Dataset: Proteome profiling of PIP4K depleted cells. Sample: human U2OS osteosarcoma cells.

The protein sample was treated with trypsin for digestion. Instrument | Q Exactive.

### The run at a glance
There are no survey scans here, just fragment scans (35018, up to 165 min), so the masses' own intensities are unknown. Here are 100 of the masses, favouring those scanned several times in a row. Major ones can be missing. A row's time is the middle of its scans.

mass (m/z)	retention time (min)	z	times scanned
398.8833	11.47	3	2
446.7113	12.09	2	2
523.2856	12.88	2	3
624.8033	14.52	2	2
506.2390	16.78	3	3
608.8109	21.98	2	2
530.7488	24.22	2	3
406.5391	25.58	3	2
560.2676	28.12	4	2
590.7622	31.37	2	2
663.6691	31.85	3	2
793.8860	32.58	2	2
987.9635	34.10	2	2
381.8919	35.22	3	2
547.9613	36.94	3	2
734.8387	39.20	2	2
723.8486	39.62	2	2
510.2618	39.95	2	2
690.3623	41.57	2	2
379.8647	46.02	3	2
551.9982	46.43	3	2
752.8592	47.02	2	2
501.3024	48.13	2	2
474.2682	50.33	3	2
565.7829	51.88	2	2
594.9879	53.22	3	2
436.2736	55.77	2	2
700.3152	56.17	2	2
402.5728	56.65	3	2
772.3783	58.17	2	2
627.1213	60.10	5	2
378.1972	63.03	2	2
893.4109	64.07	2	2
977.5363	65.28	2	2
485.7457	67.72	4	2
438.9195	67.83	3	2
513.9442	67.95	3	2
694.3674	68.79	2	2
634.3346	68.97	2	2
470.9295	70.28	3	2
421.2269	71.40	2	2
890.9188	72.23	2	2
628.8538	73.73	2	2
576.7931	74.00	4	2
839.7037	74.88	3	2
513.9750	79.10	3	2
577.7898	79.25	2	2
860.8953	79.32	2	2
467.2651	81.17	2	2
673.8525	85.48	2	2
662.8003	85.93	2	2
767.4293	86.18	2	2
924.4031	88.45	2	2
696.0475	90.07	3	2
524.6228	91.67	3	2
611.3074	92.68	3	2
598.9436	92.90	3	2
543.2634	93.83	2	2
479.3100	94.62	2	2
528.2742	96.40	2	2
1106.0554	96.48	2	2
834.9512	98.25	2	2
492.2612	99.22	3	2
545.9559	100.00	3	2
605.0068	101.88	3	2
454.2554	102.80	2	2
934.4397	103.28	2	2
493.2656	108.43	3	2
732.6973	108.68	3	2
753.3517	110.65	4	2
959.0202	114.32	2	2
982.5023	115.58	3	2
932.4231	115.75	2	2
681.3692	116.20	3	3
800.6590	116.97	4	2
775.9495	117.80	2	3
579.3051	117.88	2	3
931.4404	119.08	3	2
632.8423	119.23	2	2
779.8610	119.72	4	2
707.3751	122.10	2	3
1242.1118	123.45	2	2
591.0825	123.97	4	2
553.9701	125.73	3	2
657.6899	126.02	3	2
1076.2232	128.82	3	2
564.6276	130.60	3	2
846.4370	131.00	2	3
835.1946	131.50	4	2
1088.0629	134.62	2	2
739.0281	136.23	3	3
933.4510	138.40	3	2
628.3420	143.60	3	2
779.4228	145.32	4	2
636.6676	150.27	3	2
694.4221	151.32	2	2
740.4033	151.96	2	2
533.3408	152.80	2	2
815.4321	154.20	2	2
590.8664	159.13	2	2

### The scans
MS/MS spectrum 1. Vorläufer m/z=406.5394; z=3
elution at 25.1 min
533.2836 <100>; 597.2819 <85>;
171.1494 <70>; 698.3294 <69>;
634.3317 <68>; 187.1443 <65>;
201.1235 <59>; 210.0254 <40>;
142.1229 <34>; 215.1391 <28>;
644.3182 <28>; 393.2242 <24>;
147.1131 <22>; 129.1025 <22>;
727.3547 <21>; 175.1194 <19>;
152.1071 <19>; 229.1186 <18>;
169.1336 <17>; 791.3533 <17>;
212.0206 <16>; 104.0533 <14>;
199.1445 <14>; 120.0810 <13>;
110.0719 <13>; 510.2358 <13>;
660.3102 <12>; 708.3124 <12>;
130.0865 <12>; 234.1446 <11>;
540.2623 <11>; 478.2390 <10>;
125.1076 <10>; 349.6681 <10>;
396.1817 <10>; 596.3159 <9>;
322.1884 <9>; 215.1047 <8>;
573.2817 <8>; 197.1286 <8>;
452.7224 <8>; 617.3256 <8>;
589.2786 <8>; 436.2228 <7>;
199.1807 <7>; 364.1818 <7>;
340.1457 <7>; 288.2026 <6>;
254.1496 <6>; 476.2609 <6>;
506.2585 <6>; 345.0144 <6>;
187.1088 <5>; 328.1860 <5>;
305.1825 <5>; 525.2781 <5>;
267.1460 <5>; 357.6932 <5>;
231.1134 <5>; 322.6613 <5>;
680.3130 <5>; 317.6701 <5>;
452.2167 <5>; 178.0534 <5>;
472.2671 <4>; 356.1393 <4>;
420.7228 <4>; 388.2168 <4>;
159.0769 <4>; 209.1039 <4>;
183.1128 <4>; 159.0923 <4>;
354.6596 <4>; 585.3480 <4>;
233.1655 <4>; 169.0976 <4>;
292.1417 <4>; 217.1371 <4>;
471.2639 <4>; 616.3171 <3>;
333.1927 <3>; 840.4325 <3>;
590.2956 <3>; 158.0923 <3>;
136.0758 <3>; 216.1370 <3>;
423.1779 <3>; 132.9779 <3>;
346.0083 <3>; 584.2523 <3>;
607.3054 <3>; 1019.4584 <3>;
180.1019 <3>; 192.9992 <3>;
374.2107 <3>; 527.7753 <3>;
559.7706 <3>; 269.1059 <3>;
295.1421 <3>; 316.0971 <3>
Rank 1: VVDLM[+15.9949]AHMASK 70%; alternatively VVDLMAHM[+15.9949]ASK 30%
These differ only in where the modification sits.
Source protein: Glyceraldehyde-3-phosphate dehydrogenase (GAPDH, P04406)
Peaks accounted for under the best match:
171.1494 a2
644.3182 y6
147.1131 y1
129.1025 y1-H2O
727.3547 y7-CH4SO
791.3533 y7
104.0533 immonium M
199.1445 b2
110.0719 immonium H
510.2358 y9²⁺
130.0865 y1-NH3
234.1446 y2
478.2390 y9-CH4SO²⁺
396.1817 y7²⁺
573.2817 y5
452.7224 y8²⁺
436.2228 y4
364.1818 y7-CH4SO²⁺
340.1457 internal AHM
328.1860 internal VDL
305.1825 y3
322.6613 y6²⁺
356.1393 internal M[+15.9949]AH
420.7228 y8-CH4SO²⁺
216.1370 y2-H2O
1019.4584 y9
527.7753 y10-CH4SO²⁺
559.7706 y10²⁺

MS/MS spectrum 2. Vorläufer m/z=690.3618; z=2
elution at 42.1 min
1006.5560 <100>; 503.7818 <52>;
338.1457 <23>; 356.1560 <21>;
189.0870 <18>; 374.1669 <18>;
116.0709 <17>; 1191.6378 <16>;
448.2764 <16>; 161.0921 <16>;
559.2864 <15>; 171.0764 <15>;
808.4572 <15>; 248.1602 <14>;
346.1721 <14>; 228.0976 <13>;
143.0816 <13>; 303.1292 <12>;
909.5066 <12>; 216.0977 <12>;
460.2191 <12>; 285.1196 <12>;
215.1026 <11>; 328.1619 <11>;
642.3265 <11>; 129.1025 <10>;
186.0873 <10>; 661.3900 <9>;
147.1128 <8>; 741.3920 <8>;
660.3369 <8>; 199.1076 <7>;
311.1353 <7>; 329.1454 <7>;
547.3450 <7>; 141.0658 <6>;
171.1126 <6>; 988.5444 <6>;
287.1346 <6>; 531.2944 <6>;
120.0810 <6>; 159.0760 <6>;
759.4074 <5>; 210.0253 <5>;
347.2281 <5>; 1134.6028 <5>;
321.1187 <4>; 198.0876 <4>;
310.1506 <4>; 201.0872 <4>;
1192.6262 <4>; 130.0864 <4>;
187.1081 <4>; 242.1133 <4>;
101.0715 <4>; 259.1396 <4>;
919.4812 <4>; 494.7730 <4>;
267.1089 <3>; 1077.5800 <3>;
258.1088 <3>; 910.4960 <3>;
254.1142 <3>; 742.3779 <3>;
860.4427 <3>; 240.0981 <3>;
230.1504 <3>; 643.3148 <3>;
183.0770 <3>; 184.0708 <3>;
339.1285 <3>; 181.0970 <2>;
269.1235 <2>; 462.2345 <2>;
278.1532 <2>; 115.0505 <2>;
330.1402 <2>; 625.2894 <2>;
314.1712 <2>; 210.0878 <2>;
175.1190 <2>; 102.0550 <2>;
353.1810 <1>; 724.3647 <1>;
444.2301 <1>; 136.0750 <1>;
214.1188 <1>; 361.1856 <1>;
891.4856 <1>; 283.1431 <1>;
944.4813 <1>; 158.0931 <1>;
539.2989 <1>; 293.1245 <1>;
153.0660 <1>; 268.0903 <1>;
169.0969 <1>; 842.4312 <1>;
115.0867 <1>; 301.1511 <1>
Rank 1: STGGAPTFNVTVTK 99%
Source protein: Profilin-1 (PFN1, P07737)
Peaks accounted for:
1006.5560 y9
503.7818 y9²⁺
356.1560 b5-H2O
189.0870 b2
374.1669 b5
1191.6378 y12
448.2764 y4
161.0921 a2
559.2864 internal PTFNV
171.0764 b2-H2O
808.4572 y7
248.1602 y2
346.1721 a5
228.0976 b3-H2O
303.1292 b4
909.5066 y8
216.0977 internal TGG
460.2191 internal PTFN
285.1196 b4-H2O
129.1025 y1-H2O
186.0873 internal GGA
661.3900 y6
147.1128 y1
660.3369 internal PTFNVT
199.1076 internal PT
547.3450 y5
141.0658 internal TG-H2O
171.1126 internal PT-CO
988.5444 y9-H2O
287.1346 internal TGGA
120.0810 immonium F
159.0760 internal TG
347.2281 y3
198.0876 internal TGG-H2O
130.0864 y1-NH3
494.7730 y9-H2O²⁺
230.1504 y2-H2O
181.0970 internal PT-H2O
462.2345 internal TFNV
115.0505 internal GG
214.1188 internal NV
361.1856 internal FNV
891.4856 y8-H2O
539.2989 y10²⁺
169.0969 internal AP

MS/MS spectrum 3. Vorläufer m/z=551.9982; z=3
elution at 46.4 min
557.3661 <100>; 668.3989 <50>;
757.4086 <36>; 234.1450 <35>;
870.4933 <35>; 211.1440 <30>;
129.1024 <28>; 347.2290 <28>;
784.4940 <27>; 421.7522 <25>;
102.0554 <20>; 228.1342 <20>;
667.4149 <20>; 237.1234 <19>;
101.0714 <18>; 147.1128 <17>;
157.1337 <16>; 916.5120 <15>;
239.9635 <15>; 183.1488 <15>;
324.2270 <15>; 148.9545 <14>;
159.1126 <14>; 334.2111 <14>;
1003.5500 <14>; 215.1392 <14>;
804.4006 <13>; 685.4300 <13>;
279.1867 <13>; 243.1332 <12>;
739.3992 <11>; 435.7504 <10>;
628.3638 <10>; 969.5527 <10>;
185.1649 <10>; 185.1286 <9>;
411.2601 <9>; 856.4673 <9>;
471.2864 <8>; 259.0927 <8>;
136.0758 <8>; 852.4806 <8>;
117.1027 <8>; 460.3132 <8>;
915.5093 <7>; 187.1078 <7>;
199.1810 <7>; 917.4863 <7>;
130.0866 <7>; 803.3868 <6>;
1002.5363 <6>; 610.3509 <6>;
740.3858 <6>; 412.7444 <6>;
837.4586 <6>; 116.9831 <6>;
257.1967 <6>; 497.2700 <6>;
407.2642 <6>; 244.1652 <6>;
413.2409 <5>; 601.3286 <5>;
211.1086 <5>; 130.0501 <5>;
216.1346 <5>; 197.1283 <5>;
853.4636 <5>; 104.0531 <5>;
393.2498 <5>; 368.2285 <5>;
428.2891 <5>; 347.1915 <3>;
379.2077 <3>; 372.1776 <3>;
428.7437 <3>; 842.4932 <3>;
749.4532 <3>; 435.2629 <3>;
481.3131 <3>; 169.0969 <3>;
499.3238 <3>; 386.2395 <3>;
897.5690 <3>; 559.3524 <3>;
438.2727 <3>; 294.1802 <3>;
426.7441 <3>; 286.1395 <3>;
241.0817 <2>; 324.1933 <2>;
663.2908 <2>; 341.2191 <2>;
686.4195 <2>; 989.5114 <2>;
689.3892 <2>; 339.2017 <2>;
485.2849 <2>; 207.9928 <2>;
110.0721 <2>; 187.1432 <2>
Rank 1: KKELEEIVQPIISK 99%
Source protein: Endoplasmic reticulum chaperone BiP (HSPA5, P11021)
Peaks accounted for:
557.3661 y5
668.3989 y6-NH3
757.4086 b6
234.1450 y2
870.4933 b7
211.1440 internal PI
129.1024 b2²⁺
347.2290 y3
784.4940 y7
102.0554 immonium E
228.1342 internal VQ
667.4149 y6-H2O
101.0714 immonium Q
147.1128 y1
183.1488 internal PI-CO
324.2270 internal PII
334.2111 y6-H2O²⁺
215.1392 internal EL-CO
685.4300 y6
279.1867 y5²⁺
243.1332 internal EL
739.3992 b6-H2O
435.7504 b7²⁺
628.3638 b5
969.5527 b8
411.2601 internal PIIS
259.0927 internal EE
852.4806 b7-H2O
460.3132 y4
130.0866 y1-NH3
610.3509 b5-H2O
740.3858 b6-NH3
257.1967 b2
216.1346 y2-H2O
853.4636 b7-NH3
368.2285 b3-H2O
379.2077 b6²⁺
372.1776 internal ELE
842.4932 a7
481.3131 b4-H2O
499.3238 b4
386.2395 b3
897.5690 y8
438.2727 internal IVQP
426.7441 b7-H2O²⁺
241.0817 internal EE-H2O
341.2191 internal IVQ
339.2017 internal QPI
485.2849 b8²⁺

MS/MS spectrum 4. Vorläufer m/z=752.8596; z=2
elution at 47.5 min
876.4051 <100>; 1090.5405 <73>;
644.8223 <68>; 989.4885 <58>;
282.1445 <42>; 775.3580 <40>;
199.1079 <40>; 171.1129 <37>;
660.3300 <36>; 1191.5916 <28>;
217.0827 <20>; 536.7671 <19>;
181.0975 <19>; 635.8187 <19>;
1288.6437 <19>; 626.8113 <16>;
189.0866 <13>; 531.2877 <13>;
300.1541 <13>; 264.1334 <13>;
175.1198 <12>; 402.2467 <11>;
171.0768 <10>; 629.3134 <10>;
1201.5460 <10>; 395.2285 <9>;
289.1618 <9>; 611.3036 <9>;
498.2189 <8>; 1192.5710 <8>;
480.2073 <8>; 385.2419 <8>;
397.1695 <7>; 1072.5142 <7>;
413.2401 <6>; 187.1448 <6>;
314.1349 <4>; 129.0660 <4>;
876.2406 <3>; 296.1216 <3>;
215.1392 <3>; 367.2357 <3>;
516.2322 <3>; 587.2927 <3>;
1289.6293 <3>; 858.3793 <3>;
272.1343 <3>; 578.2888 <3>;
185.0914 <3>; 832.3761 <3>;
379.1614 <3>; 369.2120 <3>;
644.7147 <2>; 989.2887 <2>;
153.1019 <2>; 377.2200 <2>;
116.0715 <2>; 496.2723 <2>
Rank 1: TDPTTLTDEEINR 99%
Source protein: C-1-tetrahydrofolate synthase, cytoplasmic (MTHFD1, P11586)
Peaks accounted for:
876.4051 y7
1090.5405 y9
644.8223 y11²⁺
989.4885 y8
282.1445 internal PTT-H2O
775.3580 y6
199.1079 internal PT
171.1129 internal PT-CO
660.3300 y5
1191.5916 y10
217.0827 b2
536.7671 y9-H2O²⁺
181.0975 internal PT-H2O
635.8187 y11-H2O²⁺
1288.6437 y11
189.0866 a2
531.2877 y4
300.1541 internal PTT
175.1198 y1
402.2467 y3
629.3134 b6
289.1618 y2
611.3036 b6-H2O
498.2189 b5-H2O
397.1695 b4-H2O
1072.5142 y9-H2O
413.2401 internal PTTL
187.1448 internal TL-CO
314.1349 b3
296.1216 b3-H2O
215.1392 internal TL
516.2322 b5
587.2927 y10-H2O²⁺
272.1343 y2-NH3

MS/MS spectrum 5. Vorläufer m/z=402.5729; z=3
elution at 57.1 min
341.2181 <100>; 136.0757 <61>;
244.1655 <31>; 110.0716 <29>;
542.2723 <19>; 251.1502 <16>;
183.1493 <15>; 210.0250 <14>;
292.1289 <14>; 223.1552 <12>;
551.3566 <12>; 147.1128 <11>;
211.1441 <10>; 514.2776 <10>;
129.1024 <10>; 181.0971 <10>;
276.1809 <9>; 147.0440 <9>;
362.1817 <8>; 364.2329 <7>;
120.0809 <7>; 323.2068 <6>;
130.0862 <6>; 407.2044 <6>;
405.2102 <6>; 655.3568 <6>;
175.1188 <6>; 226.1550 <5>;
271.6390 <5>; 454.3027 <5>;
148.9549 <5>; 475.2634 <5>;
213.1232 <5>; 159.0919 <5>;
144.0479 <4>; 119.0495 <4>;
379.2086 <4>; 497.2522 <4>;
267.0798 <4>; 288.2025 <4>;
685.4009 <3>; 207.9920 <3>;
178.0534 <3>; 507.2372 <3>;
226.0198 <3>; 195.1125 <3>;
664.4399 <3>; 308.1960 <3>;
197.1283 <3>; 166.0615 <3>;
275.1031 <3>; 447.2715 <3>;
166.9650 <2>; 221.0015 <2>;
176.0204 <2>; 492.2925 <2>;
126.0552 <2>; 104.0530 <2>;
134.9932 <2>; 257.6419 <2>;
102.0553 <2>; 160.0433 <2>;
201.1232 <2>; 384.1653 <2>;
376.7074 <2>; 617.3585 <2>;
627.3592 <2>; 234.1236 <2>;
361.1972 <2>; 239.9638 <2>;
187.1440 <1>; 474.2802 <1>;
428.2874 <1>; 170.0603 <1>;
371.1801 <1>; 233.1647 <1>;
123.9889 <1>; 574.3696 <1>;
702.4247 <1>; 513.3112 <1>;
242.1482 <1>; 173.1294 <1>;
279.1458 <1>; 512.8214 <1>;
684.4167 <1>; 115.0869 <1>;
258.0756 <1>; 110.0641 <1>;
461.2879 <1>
Rank 1: YQIHIPLPPK 99%
Source protein: 26S proteasome regulatory subunit 7 (PSMC2, P35998)
Peaks accounted for:
341.2181 y3
136.0757 immonium Y
244.1655 y2
110.0716 immonium H
542.2723 b4
251.1502 internal IH
183.1493 internal IP-CO
292.1289 b2
223.1552 internal IH-CO
551.3566 y5
147.1128 y1
211.1441 internal IP
514.2776 a4
129.1024 y1-H2O
276.1809 y5²⁺
364.2329 internal IHI
323.2068 y3-H2O
130.0862 y1-NH3
405.2102 b3
655.3568 b5
226.1550 y2-H2O
271.6390 b4²⁺
454.3027 y4
379.2086 internal QIH
195.1125 internal PP
664.4399 y6
308.1960 internal PLP
275.1031 b2-NH3
492.2925 internal QIHI
376.7074 b6²⁺
627.3592 a5
513.3112 y9-NH3²⁺
242.1482 internal QI
461.2879 internal IHIP

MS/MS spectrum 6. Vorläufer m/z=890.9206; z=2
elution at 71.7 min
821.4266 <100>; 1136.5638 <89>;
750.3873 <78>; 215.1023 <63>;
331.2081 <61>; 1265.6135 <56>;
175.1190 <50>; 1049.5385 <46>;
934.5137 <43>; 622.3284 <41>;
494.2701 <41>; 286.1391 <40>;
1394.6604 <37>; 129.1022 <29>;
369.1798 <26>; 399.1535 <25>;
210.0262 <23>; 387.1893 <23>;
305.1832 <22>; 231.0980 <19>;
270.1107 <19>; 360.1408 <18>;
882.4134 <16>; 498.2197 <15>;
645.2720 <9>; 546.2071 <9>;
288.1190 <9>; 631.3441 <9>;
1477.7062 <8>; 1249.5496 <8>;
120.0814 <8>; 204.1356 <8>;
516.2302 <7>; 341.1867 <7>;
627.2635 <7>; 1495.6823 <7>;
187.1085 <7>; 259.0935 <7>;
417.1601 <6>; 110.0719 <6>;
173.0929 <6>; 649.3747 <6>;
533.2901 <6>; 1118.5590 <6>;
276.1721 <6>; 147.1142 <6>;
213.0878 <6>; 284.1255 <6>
Rank 1: VDATEESDLAQQYGVR 99%
Source protein: Protein disulfide-isomerase (P4HB, P07237)
Peaks accounted for:
821.4266 y7
1136.5638 y10
750.3873 y6
215.1023 b2
331.2081 y3
1265.6135 y11
175.1190 y1
1049.5385 y9
934.5137 y8
622.3284 y5
494.2701 y4
286.1391 b3
1394.6604 y12
369.1798 b4-H2O
387.1893 b4
231.0980 internal TE
270.1107 internal DAT-H2O
360.1408 internal TEE
882.4134 parent-NH3²⁺
498.2197 b5-H2O
645.2720 b6
288.1190 internal DAT
1477.7062 y13-H2O
516.2302 b5
627.2635 b6-H2O
187.1085 a2
259.0935 internal EE
417.1601 internal DATE
173.0929 internal AT
1118.5590 y10-H2O
213.0878 internal TE-H2O

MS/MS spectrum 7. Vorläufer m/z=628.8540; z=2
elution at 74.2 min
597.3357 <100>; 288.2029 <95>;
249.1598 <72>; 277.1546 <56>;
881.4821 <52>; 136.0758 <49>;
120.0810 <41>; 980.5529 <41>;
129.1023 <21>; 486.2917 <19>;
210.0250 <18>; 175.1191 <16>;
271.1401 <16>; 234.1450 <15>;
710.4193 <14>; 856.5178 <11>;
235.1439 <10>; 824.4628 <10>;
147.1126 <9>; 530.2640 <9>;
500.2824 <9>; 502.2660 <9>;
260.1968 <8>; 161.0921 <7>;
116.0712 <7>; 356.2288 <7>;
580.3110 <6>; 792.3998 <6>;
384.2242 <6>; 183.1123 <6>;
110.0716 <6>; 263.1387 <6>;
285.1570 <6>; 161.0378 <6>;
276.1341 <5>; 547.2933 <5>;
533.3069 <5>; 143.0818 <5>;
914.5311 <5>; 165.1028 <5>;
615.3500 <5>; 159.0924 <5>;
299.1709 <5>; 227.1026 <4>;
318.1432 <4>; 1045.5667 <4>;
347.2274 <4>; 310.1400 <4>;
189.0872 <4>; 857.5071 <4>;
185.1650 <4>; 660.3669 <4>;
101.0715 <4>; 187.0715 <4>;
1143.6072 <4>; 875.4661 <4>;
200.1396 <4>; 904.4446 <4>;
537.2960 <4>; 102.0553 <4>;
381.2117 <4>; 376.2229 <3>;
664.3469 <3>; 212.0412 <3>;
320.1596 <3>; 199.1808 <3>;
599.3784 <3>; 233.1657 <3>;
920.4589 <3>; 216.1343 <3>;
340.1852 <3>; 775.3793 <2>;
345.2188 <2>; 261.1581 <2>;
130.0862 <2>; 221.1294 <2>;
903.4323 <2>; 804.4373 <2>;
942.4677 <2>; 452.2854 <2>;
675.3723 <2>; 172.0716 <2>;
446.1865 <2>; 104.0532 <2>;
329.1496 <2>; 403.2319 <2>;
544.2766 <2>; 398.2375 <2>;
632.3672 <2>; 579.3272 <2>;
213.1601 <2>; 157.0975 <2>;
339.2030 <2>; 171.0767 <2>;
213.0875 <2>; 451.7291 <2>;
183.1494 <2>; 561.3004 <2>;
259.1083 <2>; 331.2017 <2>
Rank 1: IYVGNLPPDIR 99%
Source protein: Serine/arginine-rich splicing factor 1 (SRSF1, Q07955)
Peaks accounted for:
597.3357 y5
288.2029 y2
249.1598 a2
277.1546 b2
881.4821 y8
136.0758 immonium Y
980.5529 y9
129.1023 internal VG-CO
175.1191 y1
271.1401 internal VGN
710.4193 y6
235.1439 internal YV-CO
824.4628 y7
530.2640 b5-NH3
500.2824 y4
580.3110 y5-NH3
384.2242 internal VGNL
263.1387 internal YV
285.1570 internal GNL
299.1709 y5²⁺
310.1400 internal PPD
660.3669 b6
1143.6072 y10
376.2229 b3
320.1596 internal YVG
172.0716 internal GN
403.2319 y3
579.3272 y5-H2O
157.0975 internal VG
213.0875 internal PD

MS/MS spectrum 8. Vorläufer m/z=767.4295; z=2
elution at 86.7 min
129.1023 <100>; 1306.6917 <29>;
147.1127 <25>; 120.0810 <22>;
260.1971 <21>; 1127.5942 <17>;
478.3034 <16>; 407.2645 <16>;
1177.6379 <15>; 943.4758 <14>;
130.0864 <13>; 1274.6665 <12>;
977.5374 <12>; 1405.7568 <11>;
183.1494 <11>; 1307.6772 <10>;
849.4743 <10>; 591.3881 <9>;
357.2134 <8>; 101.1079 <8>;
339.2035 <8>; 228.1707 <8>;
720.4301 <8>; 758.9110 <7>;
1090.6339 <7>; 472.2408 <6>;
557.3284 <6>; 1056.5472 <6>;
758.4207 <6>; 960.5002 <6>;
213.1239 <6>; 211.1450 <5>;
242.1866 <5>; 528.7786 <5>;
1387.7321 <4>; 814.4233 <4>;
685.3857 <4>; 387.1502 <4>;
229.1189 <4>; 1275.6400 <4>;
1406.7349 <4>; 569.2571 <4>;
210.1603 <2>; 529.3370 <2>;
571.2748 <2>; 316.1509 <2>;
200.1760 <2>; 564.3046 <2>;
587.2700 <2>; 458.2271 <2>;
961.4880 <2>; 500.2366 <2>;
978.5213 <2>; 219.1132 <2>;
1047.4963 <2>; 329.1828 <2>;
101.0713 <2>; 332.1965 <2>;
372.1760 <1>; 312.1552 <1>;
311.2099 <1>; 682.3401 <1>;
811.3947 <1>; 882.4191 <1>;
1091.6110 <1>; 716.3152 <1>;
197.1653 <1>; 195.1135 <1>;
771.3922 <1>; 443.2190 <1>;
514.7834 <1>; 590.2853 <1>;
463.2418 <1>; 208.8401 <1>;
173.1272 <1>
Rank 1: KVESLQEEIAFLK 99%
Source protein: Vimentin (VIM, P08670)
Peaks accounted for:
129.1023 y1-H2O
1306.6917 y11
147.1127 y1
120.0810 immonium F
260.1971 y2
1127.5942 b10
478.3034 y4
407.2645 y3
1177.6379 y10
943.4758 b8
130.0864 y1-NH3
1274.6665 b11
977.5374 y8
1405.7568 y12
849.4743 y7
591.3881 y5
357.2134 b3
101.1079 a1
339.2035 b3-H2O
228.1707 b2
720.4301 y6
758.9110 parent-NH3²⁺
472.2408 b8²⁺
557.3284 b5
1056.5472 b9
758.4207 parent-H2O²⁺
960.5002 y8-NH3
211.1450 b2-NH3
242.1866 y2-H2O
528.7786 b9²⁺
1387.7321 b12
814.4233 b7
685.3857 b6
387.1502 internal QEE
229.1189 internal VE
210.1603 b2-H2O
529.3370 a5
316.1509 internal VES
200.1760 a2
564.3046 b10²⁺
458.2271 internal ESLQ
500.2366 internal LQEE
219.1132 internal AF
329.1828 internal SLQ
101.0713 immonium Q
332.1965 internal IAF
372.1760 internal EEI
463.2418 b8-H2O²⁺

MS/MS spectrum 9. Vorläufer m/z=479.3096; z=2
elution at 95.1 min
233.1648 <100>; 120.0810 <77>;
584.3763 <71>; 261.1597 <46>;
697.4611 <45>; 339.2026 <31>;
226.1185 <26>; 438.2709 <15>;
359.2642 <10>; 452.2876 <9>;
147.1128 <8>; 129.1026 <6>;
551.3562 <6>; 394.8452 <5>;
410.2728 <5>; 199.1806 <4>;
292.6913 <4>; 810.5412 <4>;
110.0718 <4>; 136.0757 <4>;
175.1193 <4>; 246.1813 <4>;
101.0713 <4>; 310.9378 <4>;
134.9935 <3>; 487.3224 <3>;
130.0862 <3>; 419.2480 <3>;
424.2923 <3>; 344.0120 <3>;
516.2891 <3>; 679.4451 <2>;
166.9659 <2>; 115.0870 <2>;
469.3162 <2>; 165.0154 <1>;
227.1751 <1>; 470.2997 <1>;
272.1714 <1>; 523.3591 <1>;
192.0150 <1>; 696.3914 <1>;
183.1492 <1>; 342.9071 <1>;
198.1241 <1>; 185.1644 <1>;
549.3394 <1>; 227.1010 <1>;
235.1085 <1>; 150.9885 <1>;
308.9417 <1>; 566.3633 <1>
Rank 1: FIIPQIVK 99%
Source protein: L-lactate dehydrogenase B chain (LDHB, P07195)
Peaks accounted for:
233.1648 a2
120.0810 immonium F
584.3763 y5
261.1597 b2
697.4611 y6
339.2026 internal IPQ
226.1185 internal PQ
438.2709 internal PQIV
359.2642 y3
452.2876 internal IIPQ
147.1128 y1
129.1026 y1-H2O
199.1806 internal II-CO
292.6913 y5²⁺
810.5412 y7
246.1813 y2
101.0713 immonium Q
487.3224 y4
130.0862 y1-NH3
469.3162 y4-H2O
227.1751 internal II
470.2997 parent-H2O²⁺
198.1241 internal PQ-CO

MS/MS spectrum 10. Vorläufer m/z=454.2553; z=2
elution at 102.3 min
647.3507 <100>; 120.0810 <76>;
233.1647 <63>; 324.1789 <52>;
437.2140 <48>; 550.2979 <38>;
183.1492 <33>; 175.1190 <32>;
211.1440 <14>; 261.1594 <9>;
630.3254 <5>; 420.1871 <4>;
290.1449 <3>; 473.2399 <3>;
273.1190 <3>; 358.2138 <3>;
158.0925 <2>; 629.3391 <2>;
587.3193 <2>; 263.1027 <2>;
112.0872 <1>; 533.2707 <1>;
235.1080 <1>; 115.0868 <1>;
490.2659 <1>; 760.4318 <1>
Rank 1: FLPLFDR 99%
Source protein: 10 kDa heat shock protein, mitochondrial (HSPE1, P61604)
Peaks accounted for:
647.3507 y5
120.0810 immonium F
233.1647 a2
324.1789 y5²⁺
437.2140 y3
550.2979 y4
183.1492 internal LP-CO
175.1190 y1
211.1440 internal LP
261.1594 b2
630.3254 y5-NH3
420.1871 y3-NH3
290.1449 y2
473.2399 internal PLFD
273.1190 y2-NH3
358.2138 b3
158.0925 y1-NH3
629.3391 y5-H2O
263.1027 internal FD
112.0872 immonium R-NH3
533.2707 y4-NH3
235.1080 internal FD-CO
760.4318 y6

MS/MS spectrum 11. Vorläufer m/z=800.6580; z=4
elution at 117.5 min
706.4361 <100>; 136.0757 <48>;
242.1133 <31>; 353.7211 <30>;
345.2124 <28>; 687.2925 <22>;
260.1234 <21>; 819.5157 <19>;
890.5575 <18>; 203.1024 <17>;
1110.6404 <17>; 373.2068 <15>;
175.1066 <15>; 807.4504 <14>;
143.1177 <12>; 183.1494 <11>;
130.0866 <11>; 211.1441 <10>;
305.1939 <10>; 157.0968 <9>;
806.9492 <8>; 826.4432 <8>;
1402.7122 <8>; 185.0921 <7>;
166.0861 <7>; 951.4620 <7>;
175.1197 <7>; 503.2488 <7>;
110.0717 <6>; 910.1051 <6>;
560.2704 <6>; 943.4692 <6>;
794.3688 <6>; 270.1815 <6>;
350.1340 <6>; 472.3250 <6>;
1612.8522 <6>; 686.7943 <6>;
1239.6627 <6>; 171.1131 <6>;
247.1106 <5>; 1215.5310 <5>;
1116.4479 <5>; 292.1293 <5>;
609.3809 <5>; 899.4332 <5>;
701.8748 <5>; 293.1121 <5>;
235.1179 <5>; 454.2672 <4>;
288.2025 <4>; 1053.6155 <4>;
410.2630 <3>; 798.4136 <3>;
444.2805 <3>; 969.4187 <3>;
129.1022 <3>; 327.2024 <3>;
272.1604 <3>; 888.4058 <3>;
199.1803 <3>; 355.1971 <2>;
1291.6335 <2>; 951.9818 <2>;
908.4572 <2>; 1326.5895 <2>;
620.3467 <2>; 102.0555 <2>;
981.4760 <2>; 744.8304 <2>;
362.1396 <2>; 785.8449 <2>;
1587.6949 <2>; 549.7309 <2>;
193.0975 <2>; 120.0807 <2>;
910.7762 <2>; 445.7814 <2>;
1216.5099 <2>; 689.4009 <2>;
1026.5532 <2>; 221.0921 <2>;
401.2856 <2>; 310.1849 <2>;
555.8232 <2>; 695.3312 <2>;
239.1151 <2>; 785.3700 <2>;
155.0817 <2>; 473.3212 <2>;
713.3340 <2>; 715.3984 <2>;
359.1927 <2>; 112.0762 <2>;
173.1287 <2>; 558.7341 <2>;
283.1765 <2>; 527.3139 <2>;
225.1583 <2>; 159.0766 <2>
Rank 1: TTGIVM[+15.9949]DSGDGVTHTVPIYEGYALPHAILR 98%
Source protein: Actin, cytoplasmic 1 (ACTB, P60709) (or a close relative)
Peaks accounted for:
706.4361 y6
136.0757 immonium Y
242.1133 b3-H2O
353.7211 y6²⁺
345.2124 y6-NH3²⁺
260.1234 b3
819.5157 y7
890.5575 y8
203.1024 b2
1110.6404 y10
373.2068 b4
175.1066 a2
807.4504 y14²⁺ 13C
143.1177 internal GI-CO
183.1494 internal PI-CO
211.1441 internal PI
305.1939 y5²⁺
157.0968 internal GV
806.9492 y14²⁺
185.0921 b2-H2O
175.1197 y1
503.2488 internal PIYE
110.0717 immonium H
910.1051 b26³⁺
560.2704 internal PIYEG
794.3688 b16²⁺
270.1815 internal GIV
350.1340 internal YEG
472.3250 y4
171.1131 internal GI
247.1106 internal VM[+15.9949]
292.1293 internal GYA
609.3809 y5
899.4332 b18²⁺
701.8748 y12²⁺
293.1121 internal YE
235.1179 internal PH
454.2672 b5-H2O
288.2025 y2
1053.6155 y9
410.2630 y7²⁺
129.1022 internal GV-CO
272.1604 internal TGI
355.1971 b4-H2O
620.3467 y11²⁺
102.0555 immonium E
744.8304 b15²⁺
362.1396 internal VM[+15.9949]D
193.0975 internal GY-CO
445.7814 y8²⁺
689.4009 y6-NH3
221.0921 internal GY
401.2856 y3
555.8232 y10²⁺
239.1151 internal TH
785.3700 b16-H2O²⁺
527.3139 y9²⁺
159.0766 internal TG

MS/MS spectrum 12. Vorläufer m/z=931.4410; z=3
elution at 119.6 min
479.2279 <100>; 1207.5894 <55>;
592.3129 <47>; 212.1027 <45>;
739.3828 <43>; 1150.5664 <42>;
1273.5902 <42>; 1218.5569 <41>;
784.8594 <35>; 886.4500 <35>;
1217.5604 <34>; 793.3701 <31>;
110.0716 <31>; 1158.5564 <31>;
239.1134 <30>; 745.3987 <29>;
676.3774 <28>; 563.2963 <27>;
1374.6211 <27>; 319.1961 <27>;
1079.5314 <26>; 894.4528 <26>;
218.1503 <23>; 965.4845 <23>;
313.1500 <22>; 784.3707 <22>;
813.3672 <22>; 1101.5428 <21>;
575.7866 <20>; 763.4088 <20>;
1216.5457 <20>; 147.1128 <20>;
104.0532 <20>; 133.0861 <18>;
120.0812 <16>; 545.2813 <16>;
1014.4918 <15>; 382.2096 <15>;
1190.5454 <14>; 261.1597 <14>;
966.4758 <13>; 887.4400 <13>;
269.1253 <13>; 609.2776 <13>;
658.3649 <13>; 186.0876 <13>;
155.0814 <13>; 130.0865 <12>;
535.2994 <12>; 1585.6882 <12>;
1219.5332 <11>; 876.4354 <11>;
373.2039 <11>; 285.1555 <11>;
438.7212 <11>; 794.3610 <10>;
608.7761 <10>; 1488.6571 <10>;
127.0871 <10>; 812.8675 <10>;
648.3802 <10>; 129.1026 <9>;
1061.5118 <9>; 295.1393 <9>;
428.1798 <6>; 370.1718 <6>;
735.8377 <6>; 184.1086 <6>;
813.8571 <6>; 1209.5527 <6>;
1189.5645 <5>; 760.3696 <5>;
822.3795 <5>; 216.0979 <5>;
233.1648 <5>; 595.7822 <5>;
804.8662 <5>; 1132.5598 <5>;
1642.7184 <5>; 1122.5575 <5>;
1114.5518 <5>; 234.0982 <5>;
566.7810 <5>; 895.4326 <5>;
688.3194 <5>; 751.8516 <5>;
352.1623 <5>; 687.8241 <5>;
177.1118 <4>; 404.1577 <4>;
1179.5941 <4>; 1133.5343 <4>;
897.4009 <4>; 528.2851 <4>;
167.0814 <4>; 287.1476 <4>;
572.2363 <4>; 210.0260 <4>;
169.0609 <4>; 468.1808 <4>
Rank 1: HTGPGILSMANAGPNTN[+0.9840]GSQFFIC[+57.0215]TAK 99%
Source protein: Peptidyl-prolyl cis-trans isomerase A (PPIA, P62937)
Peaks accounted for:
479.2279 y4
1207.5894 b13
592.3129 y5
212.1027 internal PN
739.3828 y6
1150.5664 b12
1273.5902 y11
784.8594 y14-NH3²⁺
886.4500 y7
793.3701 y14²⁺
110.0716 immonium H
1158.5564 y10
239.1134 b2
745.3987 b8-H2O
676.3774 b7
563.2963 b6
1374.6211 y12
319.1961 y3
1079.5314 b11
894.4528 b9
218.1503 y2
965.4845 b10
313.1500 internal PNT
784.3707 y14-H2O²⁺
813.3672 y15-NH3²⁺
1101.5428 y9
575.7866 b12²⁺
763.4088 b8
147.1128 y1
104.0532 immonium M
120.0812 immonium F
545.2813 b6-H2O
382.2096 b8²⁺
261.1597 internal FI
269.1253 internal GPN
658.3649 b7-H2O
186.0876 internal AN
155.0814 internal GP
130.0865 y1-NH3
535.2994 a6
876.4354 b9-H2O
373.2039 b8-H2O²⁺
438.7212 b9-H2O²⁺
127.0871 internal GP-CO
812.8675 y15-H2O²⁺
648.3802 a7
129.1026 y1-H2O
1061.5118 b11-H2O
295.1393 internal PNT-H2O
428.1798 internal PNTN[+0.9840]
370.1718 internal GPNT
735.8377 y13-H2O²⁺
184.1086 internal PN-CO
1189.5645 b13-H2O
760.3696 b16²⁺
216.0979 internal NT
233.1648 internal FI-CO
595.7822 b13-NH3²⁺
1132.5598 b12-H2O
566.7810 b12-H2O²⁺
688.3194 y12²⁺ 13C
751.8516 b16-NH3²⁺
687.8241 y12²⁺
404.1577 internal SMAN
1179.5941 a13
1133.5343 b12-NH3

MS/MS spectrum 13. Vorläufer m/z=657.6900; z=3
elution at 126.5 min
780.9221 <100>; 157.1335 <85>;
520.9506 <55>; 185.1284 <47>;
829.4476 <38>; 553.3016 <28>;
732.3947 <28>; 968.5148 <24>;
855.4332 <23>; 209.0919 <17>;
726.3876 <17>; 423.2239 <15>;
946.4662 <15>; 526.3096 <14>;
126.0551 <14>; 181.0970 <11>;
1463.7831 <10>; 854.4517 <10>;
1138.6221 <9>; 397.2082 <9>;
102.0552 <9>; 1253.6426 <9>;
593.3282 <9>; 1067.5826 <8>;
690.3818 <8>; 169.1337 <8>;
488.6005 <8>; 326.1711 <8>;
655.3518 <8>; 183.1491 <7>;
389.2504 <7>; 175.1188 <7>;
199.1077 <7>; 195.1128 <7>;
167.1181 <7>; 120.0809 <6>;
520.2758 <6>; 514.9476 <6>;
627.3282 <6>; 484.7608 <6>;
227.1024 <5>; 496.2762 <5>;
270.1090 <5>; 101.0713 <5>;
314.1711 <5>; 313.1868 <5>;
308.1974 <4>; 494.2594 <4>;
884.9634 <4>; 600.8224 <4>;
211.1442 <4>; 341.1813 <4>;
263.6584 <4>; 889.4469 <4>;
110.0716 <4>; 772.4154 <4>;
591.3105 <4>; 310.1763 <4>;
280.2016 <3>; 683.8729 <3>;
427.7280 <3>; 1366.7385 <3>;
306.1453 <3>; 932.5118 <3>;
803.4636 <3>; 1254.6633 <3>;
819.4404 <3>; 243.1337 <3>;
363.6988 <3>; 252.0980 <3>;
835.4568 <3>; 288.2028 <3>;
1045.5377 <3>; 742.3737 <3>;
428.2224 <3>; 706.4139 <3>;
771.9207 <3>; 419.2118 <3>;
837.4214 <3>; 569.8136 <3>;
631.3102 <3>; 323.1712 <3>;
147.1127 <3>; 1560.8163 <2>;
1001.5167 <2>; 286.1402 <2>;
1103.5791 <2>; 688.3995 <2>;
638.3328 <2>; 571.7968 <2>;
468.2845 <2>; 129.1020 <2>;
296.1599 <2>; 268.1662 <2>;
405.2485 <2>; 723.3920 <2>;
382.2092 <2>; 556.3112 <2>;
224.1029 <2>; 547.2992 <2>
Rank 1: AIEPPPLDAVIEAEHTLR 99%
Source protein: ATP-dependent RNA helicase A (DHX9, Q08211)
Peaks accounted for:
780.9221 y14²⁺
157.1335 a2
185.1284 b2
829.4476 y15²⁺
553.3016 y15³⁺
732.3947 y13²⁺
968.5148 y8
855.4332 y7
209.0919 internal EP-H2O
726.3876 y6
423.2239 internal PPLD
526.3096 y4
1463.7831 y13
1138.6221 y10
397.2082 internal PLDA
102.0552 immonium E
1253.6426 y11
593.3282 internal PPLDAV
1067.5826 y9
326.1711 internal PLD
655.3518 y5
183.1491 internal PL-CO
389.2504 y3
175.1188 y1
199.1077 internal EP-CO
195.1128 internal PP
167.1181 b2-H2O
520.2758 internal PPPLD
627.3282 y11²⁺
484.7608 y8²⁺
227.1024 internal EP
496.2762 internal PLDAV
314.1711 b3
308.1974 internal PPL
494.2594 internal PPLDA
884.9634 y16-H2O²⁺
211.1442 internal PL
263.6584 y4²⁺
110.0716 immonium H
772.4154 y14-NH3²⁺
591.3105 internal PPPLDA
683.8729 y12²⁺
1366.7385 y12
243.1337 internal IE
363.6988 y6²⁺
288.2028 y2
428.2224 y7²⁺
771.9207 y14-H2O²⁺
419.2118 y7-H2O²⁺
837.4214 y7-H2O
569.8136 y10²⁺
286.1402 internal DAV
296.1599 b3-H2O
405.2485 internal PPPL
723.3920 y13-H2O²⁺

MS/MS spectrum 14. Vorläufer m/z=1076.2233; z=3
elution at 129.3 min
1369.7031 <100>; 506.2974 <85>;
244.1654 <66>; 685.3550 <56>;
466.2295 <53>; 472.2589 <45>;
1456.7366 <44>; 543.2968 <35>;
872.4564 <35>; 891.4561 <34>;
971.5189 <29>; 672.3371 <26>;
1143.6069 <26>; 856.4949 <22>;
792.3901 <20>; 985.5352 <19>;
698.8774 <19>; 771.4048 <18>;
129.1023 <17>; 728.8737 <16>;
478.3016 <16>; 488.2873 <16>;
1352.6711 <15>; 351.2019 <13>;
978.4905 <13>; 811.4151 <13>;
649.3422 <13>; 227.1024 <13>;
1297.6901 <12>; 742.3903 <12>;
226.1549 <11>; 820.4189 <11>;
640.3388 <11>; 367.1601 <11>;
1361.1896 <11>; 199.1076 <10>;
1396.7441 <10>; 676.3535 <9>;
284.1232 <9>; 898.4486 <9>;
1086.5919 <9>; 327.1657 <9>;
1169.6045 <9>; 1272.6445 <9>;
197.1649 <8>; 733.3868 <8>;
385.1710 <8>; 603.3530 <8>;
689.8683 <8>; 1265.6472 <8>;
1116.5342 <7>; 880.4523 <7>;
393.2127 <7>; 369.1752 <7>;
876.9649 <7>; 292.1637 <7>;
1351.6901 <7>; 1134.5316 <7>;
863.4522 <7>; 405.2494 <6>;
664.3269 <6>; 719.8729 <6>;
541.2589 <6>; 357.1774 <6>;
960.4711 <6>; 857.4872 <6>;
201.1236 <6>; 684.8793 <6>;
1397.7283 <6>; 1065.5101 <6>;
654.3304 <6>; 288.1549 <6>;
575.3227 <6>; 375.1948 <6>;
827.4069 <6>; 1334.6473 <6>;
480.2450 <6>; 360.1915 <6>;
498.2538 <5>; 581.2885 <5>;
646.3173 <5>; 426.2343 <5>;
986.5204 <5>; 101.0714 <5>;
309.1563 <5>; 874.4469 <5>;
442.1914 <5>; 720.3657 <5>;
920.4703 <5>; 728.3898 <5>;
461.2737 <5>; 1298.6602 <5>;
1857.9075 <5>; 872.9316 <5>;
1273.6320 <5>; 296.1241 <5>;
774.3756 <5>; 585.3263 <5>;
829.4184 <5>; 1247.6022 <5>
Rank 1: KYTLPPGVDPTQVSSSLSPEGTLTVEAPMPK 99%
Source protein: Heat shock protein beta-1 (HSPB1, P04792)
Peaks accounted for:
1369.7031 y13
506.2974 b4
244.1654 y2
685.3550 y13²⁺
466.2295 internal PPGVD
472.2589 y4
1456.7366 y14
543.2968 y5
872.4564 y8
971.5189 b9
672.3371 y6
1143.6069 y11
856.4949 b8
985.5352 y9
698.8774 b13²⁺
771.4048 y7
129.1023 y1-H2O
728.8737 y14²⁺
478.3016 a4
488.2873 b4-H2O
1352.6711 y13-NH3
351.2019 internal PPGV
649.3422 b12²⁺
227.1024 internal PE
1297.6901 b12
742.3903 b14²⁺
226.1549 y2-H2O
820.4189 b16-H2O²⁺
640.3388 b12-H2O²⁺
1361.1896 y27²⁺
199.1076 internal PT
1396.7441 b13
676.3535 y13-H2O²⁺
284.1232 internal PEG
1086.5919 y10
327.1657 internal PTQ
1169.6045 b11
1272.6445 y12
733.3868 b14-H2O²⁺
385.1710 internal PEGT
603.3530 b5
689.8683 b13-H2O²⁺
393.2127 b3
369.1752 internal PGVD
876.9649 b17-H2O²⁺
292.1637 b2
1351.6901 y13-H2O
719.8729 y14-H2O²⁺
201.1236 internal SL
654.3304 y6-H2O
288.1549 internal SSL
498.2538 internal PEGTL
426.2343 internal PTQV
101.0714 immonium Q
309.1563 internal PTQ-H2O
442.1914 internal DPTQ
720.3657 y14-NH3²⁺
920.4703 b18-H2O²⁺
829.4184 b16²⁺

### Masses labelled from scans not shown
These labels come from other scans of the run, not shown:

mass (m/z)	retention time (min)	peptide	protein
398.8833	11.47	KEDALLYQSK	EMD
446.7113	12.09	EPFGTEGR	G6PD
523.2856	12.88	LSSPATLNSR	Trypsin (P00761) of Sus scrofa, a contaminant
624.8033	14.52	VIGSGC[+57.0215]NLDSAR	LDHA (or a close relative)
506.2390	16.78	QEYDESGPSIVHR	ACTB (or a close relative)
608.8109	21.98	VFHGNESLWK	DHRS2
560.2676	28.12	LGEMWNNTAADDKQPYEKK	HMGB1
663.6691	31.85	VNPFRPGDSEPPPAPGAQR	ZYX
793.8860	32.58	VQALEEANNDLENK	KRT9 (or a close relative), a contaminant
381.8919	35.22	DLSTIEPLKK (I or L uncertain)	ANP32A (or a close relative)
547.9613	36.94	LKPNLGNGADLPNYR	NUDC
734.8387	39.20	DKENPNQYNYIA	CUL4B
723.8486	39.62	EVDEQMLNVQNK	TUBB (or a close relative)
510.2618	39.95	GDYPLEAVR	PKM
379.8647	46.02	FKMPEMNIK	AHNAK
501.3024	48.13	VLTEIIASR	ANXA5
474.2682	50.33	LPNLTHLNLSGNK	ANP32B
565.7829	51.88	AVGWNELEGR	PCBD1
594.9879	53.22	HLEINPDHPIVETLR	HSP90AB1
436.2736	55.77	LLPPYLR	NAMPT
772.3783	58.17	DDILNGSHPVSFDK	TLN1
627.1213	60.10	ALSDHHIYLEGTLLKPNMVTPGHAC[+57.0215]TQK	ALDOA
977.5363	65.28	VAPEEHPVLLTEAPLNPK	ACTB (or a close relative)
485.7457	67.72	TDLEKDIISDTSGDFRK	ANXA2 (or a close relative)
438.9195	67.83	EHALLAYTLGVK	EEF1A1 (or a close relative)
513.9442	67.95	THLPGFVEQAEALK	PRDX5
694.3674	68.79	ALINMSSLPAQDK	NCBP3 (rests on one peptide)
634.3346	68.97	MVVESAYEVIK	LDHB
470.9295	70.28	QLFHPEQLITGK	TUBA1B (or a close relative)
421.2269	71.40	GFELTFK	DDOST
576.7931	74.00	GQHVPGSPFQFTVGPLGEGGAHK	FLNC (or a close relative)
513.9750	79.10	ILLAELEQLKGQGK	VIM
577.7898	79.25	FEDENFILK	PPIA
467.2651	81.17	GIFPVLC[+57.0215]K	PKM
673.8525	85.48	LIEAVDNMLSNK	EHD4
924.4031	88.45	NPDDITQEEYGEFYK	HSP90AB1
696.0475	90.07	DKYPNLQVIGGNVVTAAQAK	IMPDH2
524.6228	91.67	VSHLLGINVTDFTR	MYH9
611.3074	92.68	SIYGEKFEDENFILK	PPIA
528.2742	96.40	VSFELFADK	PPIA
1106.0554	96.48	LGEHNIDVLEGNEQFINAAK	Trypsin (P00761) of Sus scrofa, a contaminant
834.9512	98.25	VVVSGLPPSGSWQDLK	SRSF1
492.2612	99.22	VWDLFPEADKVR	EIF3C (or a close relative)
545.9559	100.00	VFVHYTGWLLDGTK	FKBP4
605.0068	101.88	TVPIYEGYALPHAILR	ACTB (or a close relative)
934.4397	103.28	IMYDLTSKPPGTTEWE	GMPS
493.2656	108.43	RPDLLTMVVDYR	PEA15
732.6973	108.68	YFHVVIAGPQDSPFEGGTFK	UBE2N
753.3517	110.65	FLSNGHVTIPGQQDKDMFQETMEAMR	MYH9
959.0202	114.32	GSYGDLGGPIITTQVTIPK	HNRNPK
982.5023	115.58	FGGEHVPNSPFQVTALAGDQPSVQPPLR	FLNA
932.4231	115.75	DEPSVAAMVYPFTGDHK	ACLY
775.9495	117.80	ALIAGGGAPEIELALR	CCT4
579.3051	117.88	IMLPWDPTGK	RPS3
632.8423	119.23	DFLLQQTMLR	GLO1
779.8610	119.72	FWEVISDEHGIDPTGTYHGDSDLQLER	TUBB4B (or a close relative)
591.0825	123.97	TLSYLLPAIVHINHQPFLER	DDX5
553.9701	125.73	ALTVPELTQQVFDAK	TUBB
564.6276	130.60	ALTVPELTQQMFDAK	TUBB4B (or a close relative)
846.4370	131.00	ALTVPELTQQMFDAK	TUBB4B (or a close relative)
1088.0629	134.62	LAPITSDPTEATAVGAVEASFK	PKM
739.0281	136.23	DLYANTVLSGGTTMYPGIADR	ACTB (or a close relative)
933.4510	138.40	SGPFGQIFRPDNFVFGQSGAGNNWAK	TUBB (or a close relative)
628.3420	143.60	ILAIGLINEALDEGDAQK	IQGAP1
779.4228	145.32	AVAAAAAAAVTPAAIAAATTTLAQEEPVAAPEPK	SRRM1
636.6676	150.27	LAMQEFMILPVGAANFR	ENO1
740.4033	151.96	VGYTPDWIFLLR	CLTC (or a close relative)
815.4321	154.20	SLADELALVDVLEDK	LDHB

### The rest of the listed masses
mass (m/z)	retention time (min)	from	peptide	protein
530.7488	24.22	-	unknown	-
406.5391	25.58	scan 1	VVDLM[+15.9949]AHMASK (site uncertain)	GAPDH
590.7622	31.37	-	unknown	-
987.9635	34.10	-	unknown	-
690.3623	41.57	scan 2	STGGAPTFNVTVTK	PFN1
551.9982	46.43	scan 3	KKELEEIVQPIISK	HSPA5
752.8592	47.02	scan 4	TDPTTLTDEEINR	MTHFD1
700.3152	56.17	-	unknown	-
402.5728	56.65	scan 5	YQIHIPLPPK	PSMC2
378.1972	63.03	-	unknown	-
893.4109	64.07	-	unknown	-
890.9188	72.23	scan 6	VDATEESDLAQQYGVR	P4HB
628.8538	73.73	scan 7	IYVGNLPPDIR	SRSF1
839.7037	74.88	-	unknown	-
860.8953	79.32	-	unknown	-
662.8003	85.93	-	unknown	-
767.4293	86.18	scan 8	KVESLQEEIAFLK	VIM
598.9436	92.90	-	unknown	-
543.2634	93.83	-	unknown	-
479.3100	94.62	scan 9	FIIPQIVK	LDHB
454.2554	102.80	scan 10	FLPLFDR	HSPE1
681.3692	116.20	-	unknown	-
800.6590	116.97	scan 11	TTGIVM[+15.9949]DSGDGVTHTVPIYEGYALPHAILR	ACTB (or a close relative)
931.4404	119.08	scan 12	HTGPGILSMANAGPNTN[+0.9840]GSQFFIC[+57.0215]TAK	PPIA
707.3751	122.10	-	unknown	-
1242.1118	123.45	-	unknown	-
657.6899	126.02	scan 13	AIEPPPLDAVIEAEHTLR	DHX9
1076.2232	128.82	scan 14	KYTLPPGVDPTQVSSSLSPEGTLTVEAPMPK	HSPB1
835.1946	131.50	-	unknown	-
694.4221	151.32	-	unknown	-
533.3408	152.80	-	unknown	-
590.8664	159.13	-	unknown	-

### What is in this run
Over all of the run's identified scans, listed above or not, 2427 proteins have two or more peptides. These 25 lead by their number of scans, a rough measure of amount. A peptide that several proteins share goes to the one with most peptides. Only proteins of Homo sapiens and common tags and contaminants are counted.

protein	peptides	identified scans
Plectin (PLEC, Q15149)	212	286
Neuroblast differentiation-associated protein AHNAK (AHNAK, Q09666)	212	272
Actin, cytoplasmic 1 (ACTB, P60709)	48	253
Heat shock protein HSP 90-beta (HSP90AB1, P08238)	61	193
Tubulin beta chain (TUBB, P07437)	43	169
Myosin-9 (MYH9, P35579)	105	168
Filamin-C (FLNC, Q14315)	102	151
Vimentin (VIM, P08670)	46	149
Filamin-A (FLNA, P21333)	94	145
Tubulin alpha-1B chain (TUBA1B, P68363) (or a close relative)	40	137
Glyceraldehyde-3-phosphate dehydrogenase (GAPDH, P04406)	28	132
Alpha-enolase (ENO1, P06733)	36	128
Pyruvate kinase PKM (PKM, P14618)	47	127
Heat shock cognate 71 kDa protein (HSPA8, P11142)	35	124
Elongation factor 1-alpha 1 (EEF1A1, P68104) (or a close relative)	34	111
Filamin-B (FLNB, O75369)	85	106
Fatty acid synthase (FASN, P49327)	79	105
Cytoplasmic dynein 1 heavy chain 1 (DYNC1H1, Q14204)	89	102
Alpha-actinin-1 (ACTN1, P12814)	59	102
Annexin A2 (ANXA2, P07355)	36	97
DNA-dependent protein kinase catalytic subunit (PRKDC, P78527)	83	95
Clathrin heavy chain 1 (CLTC, Q00610)	65	90
Elongation factor 2 (EEF2, P13639)	47	90
Histone H4 (H4C1, P62805)	17	90
Spectrin beta chain, non-erythrocytic 1 (SPTBN1, Q01082)	69	82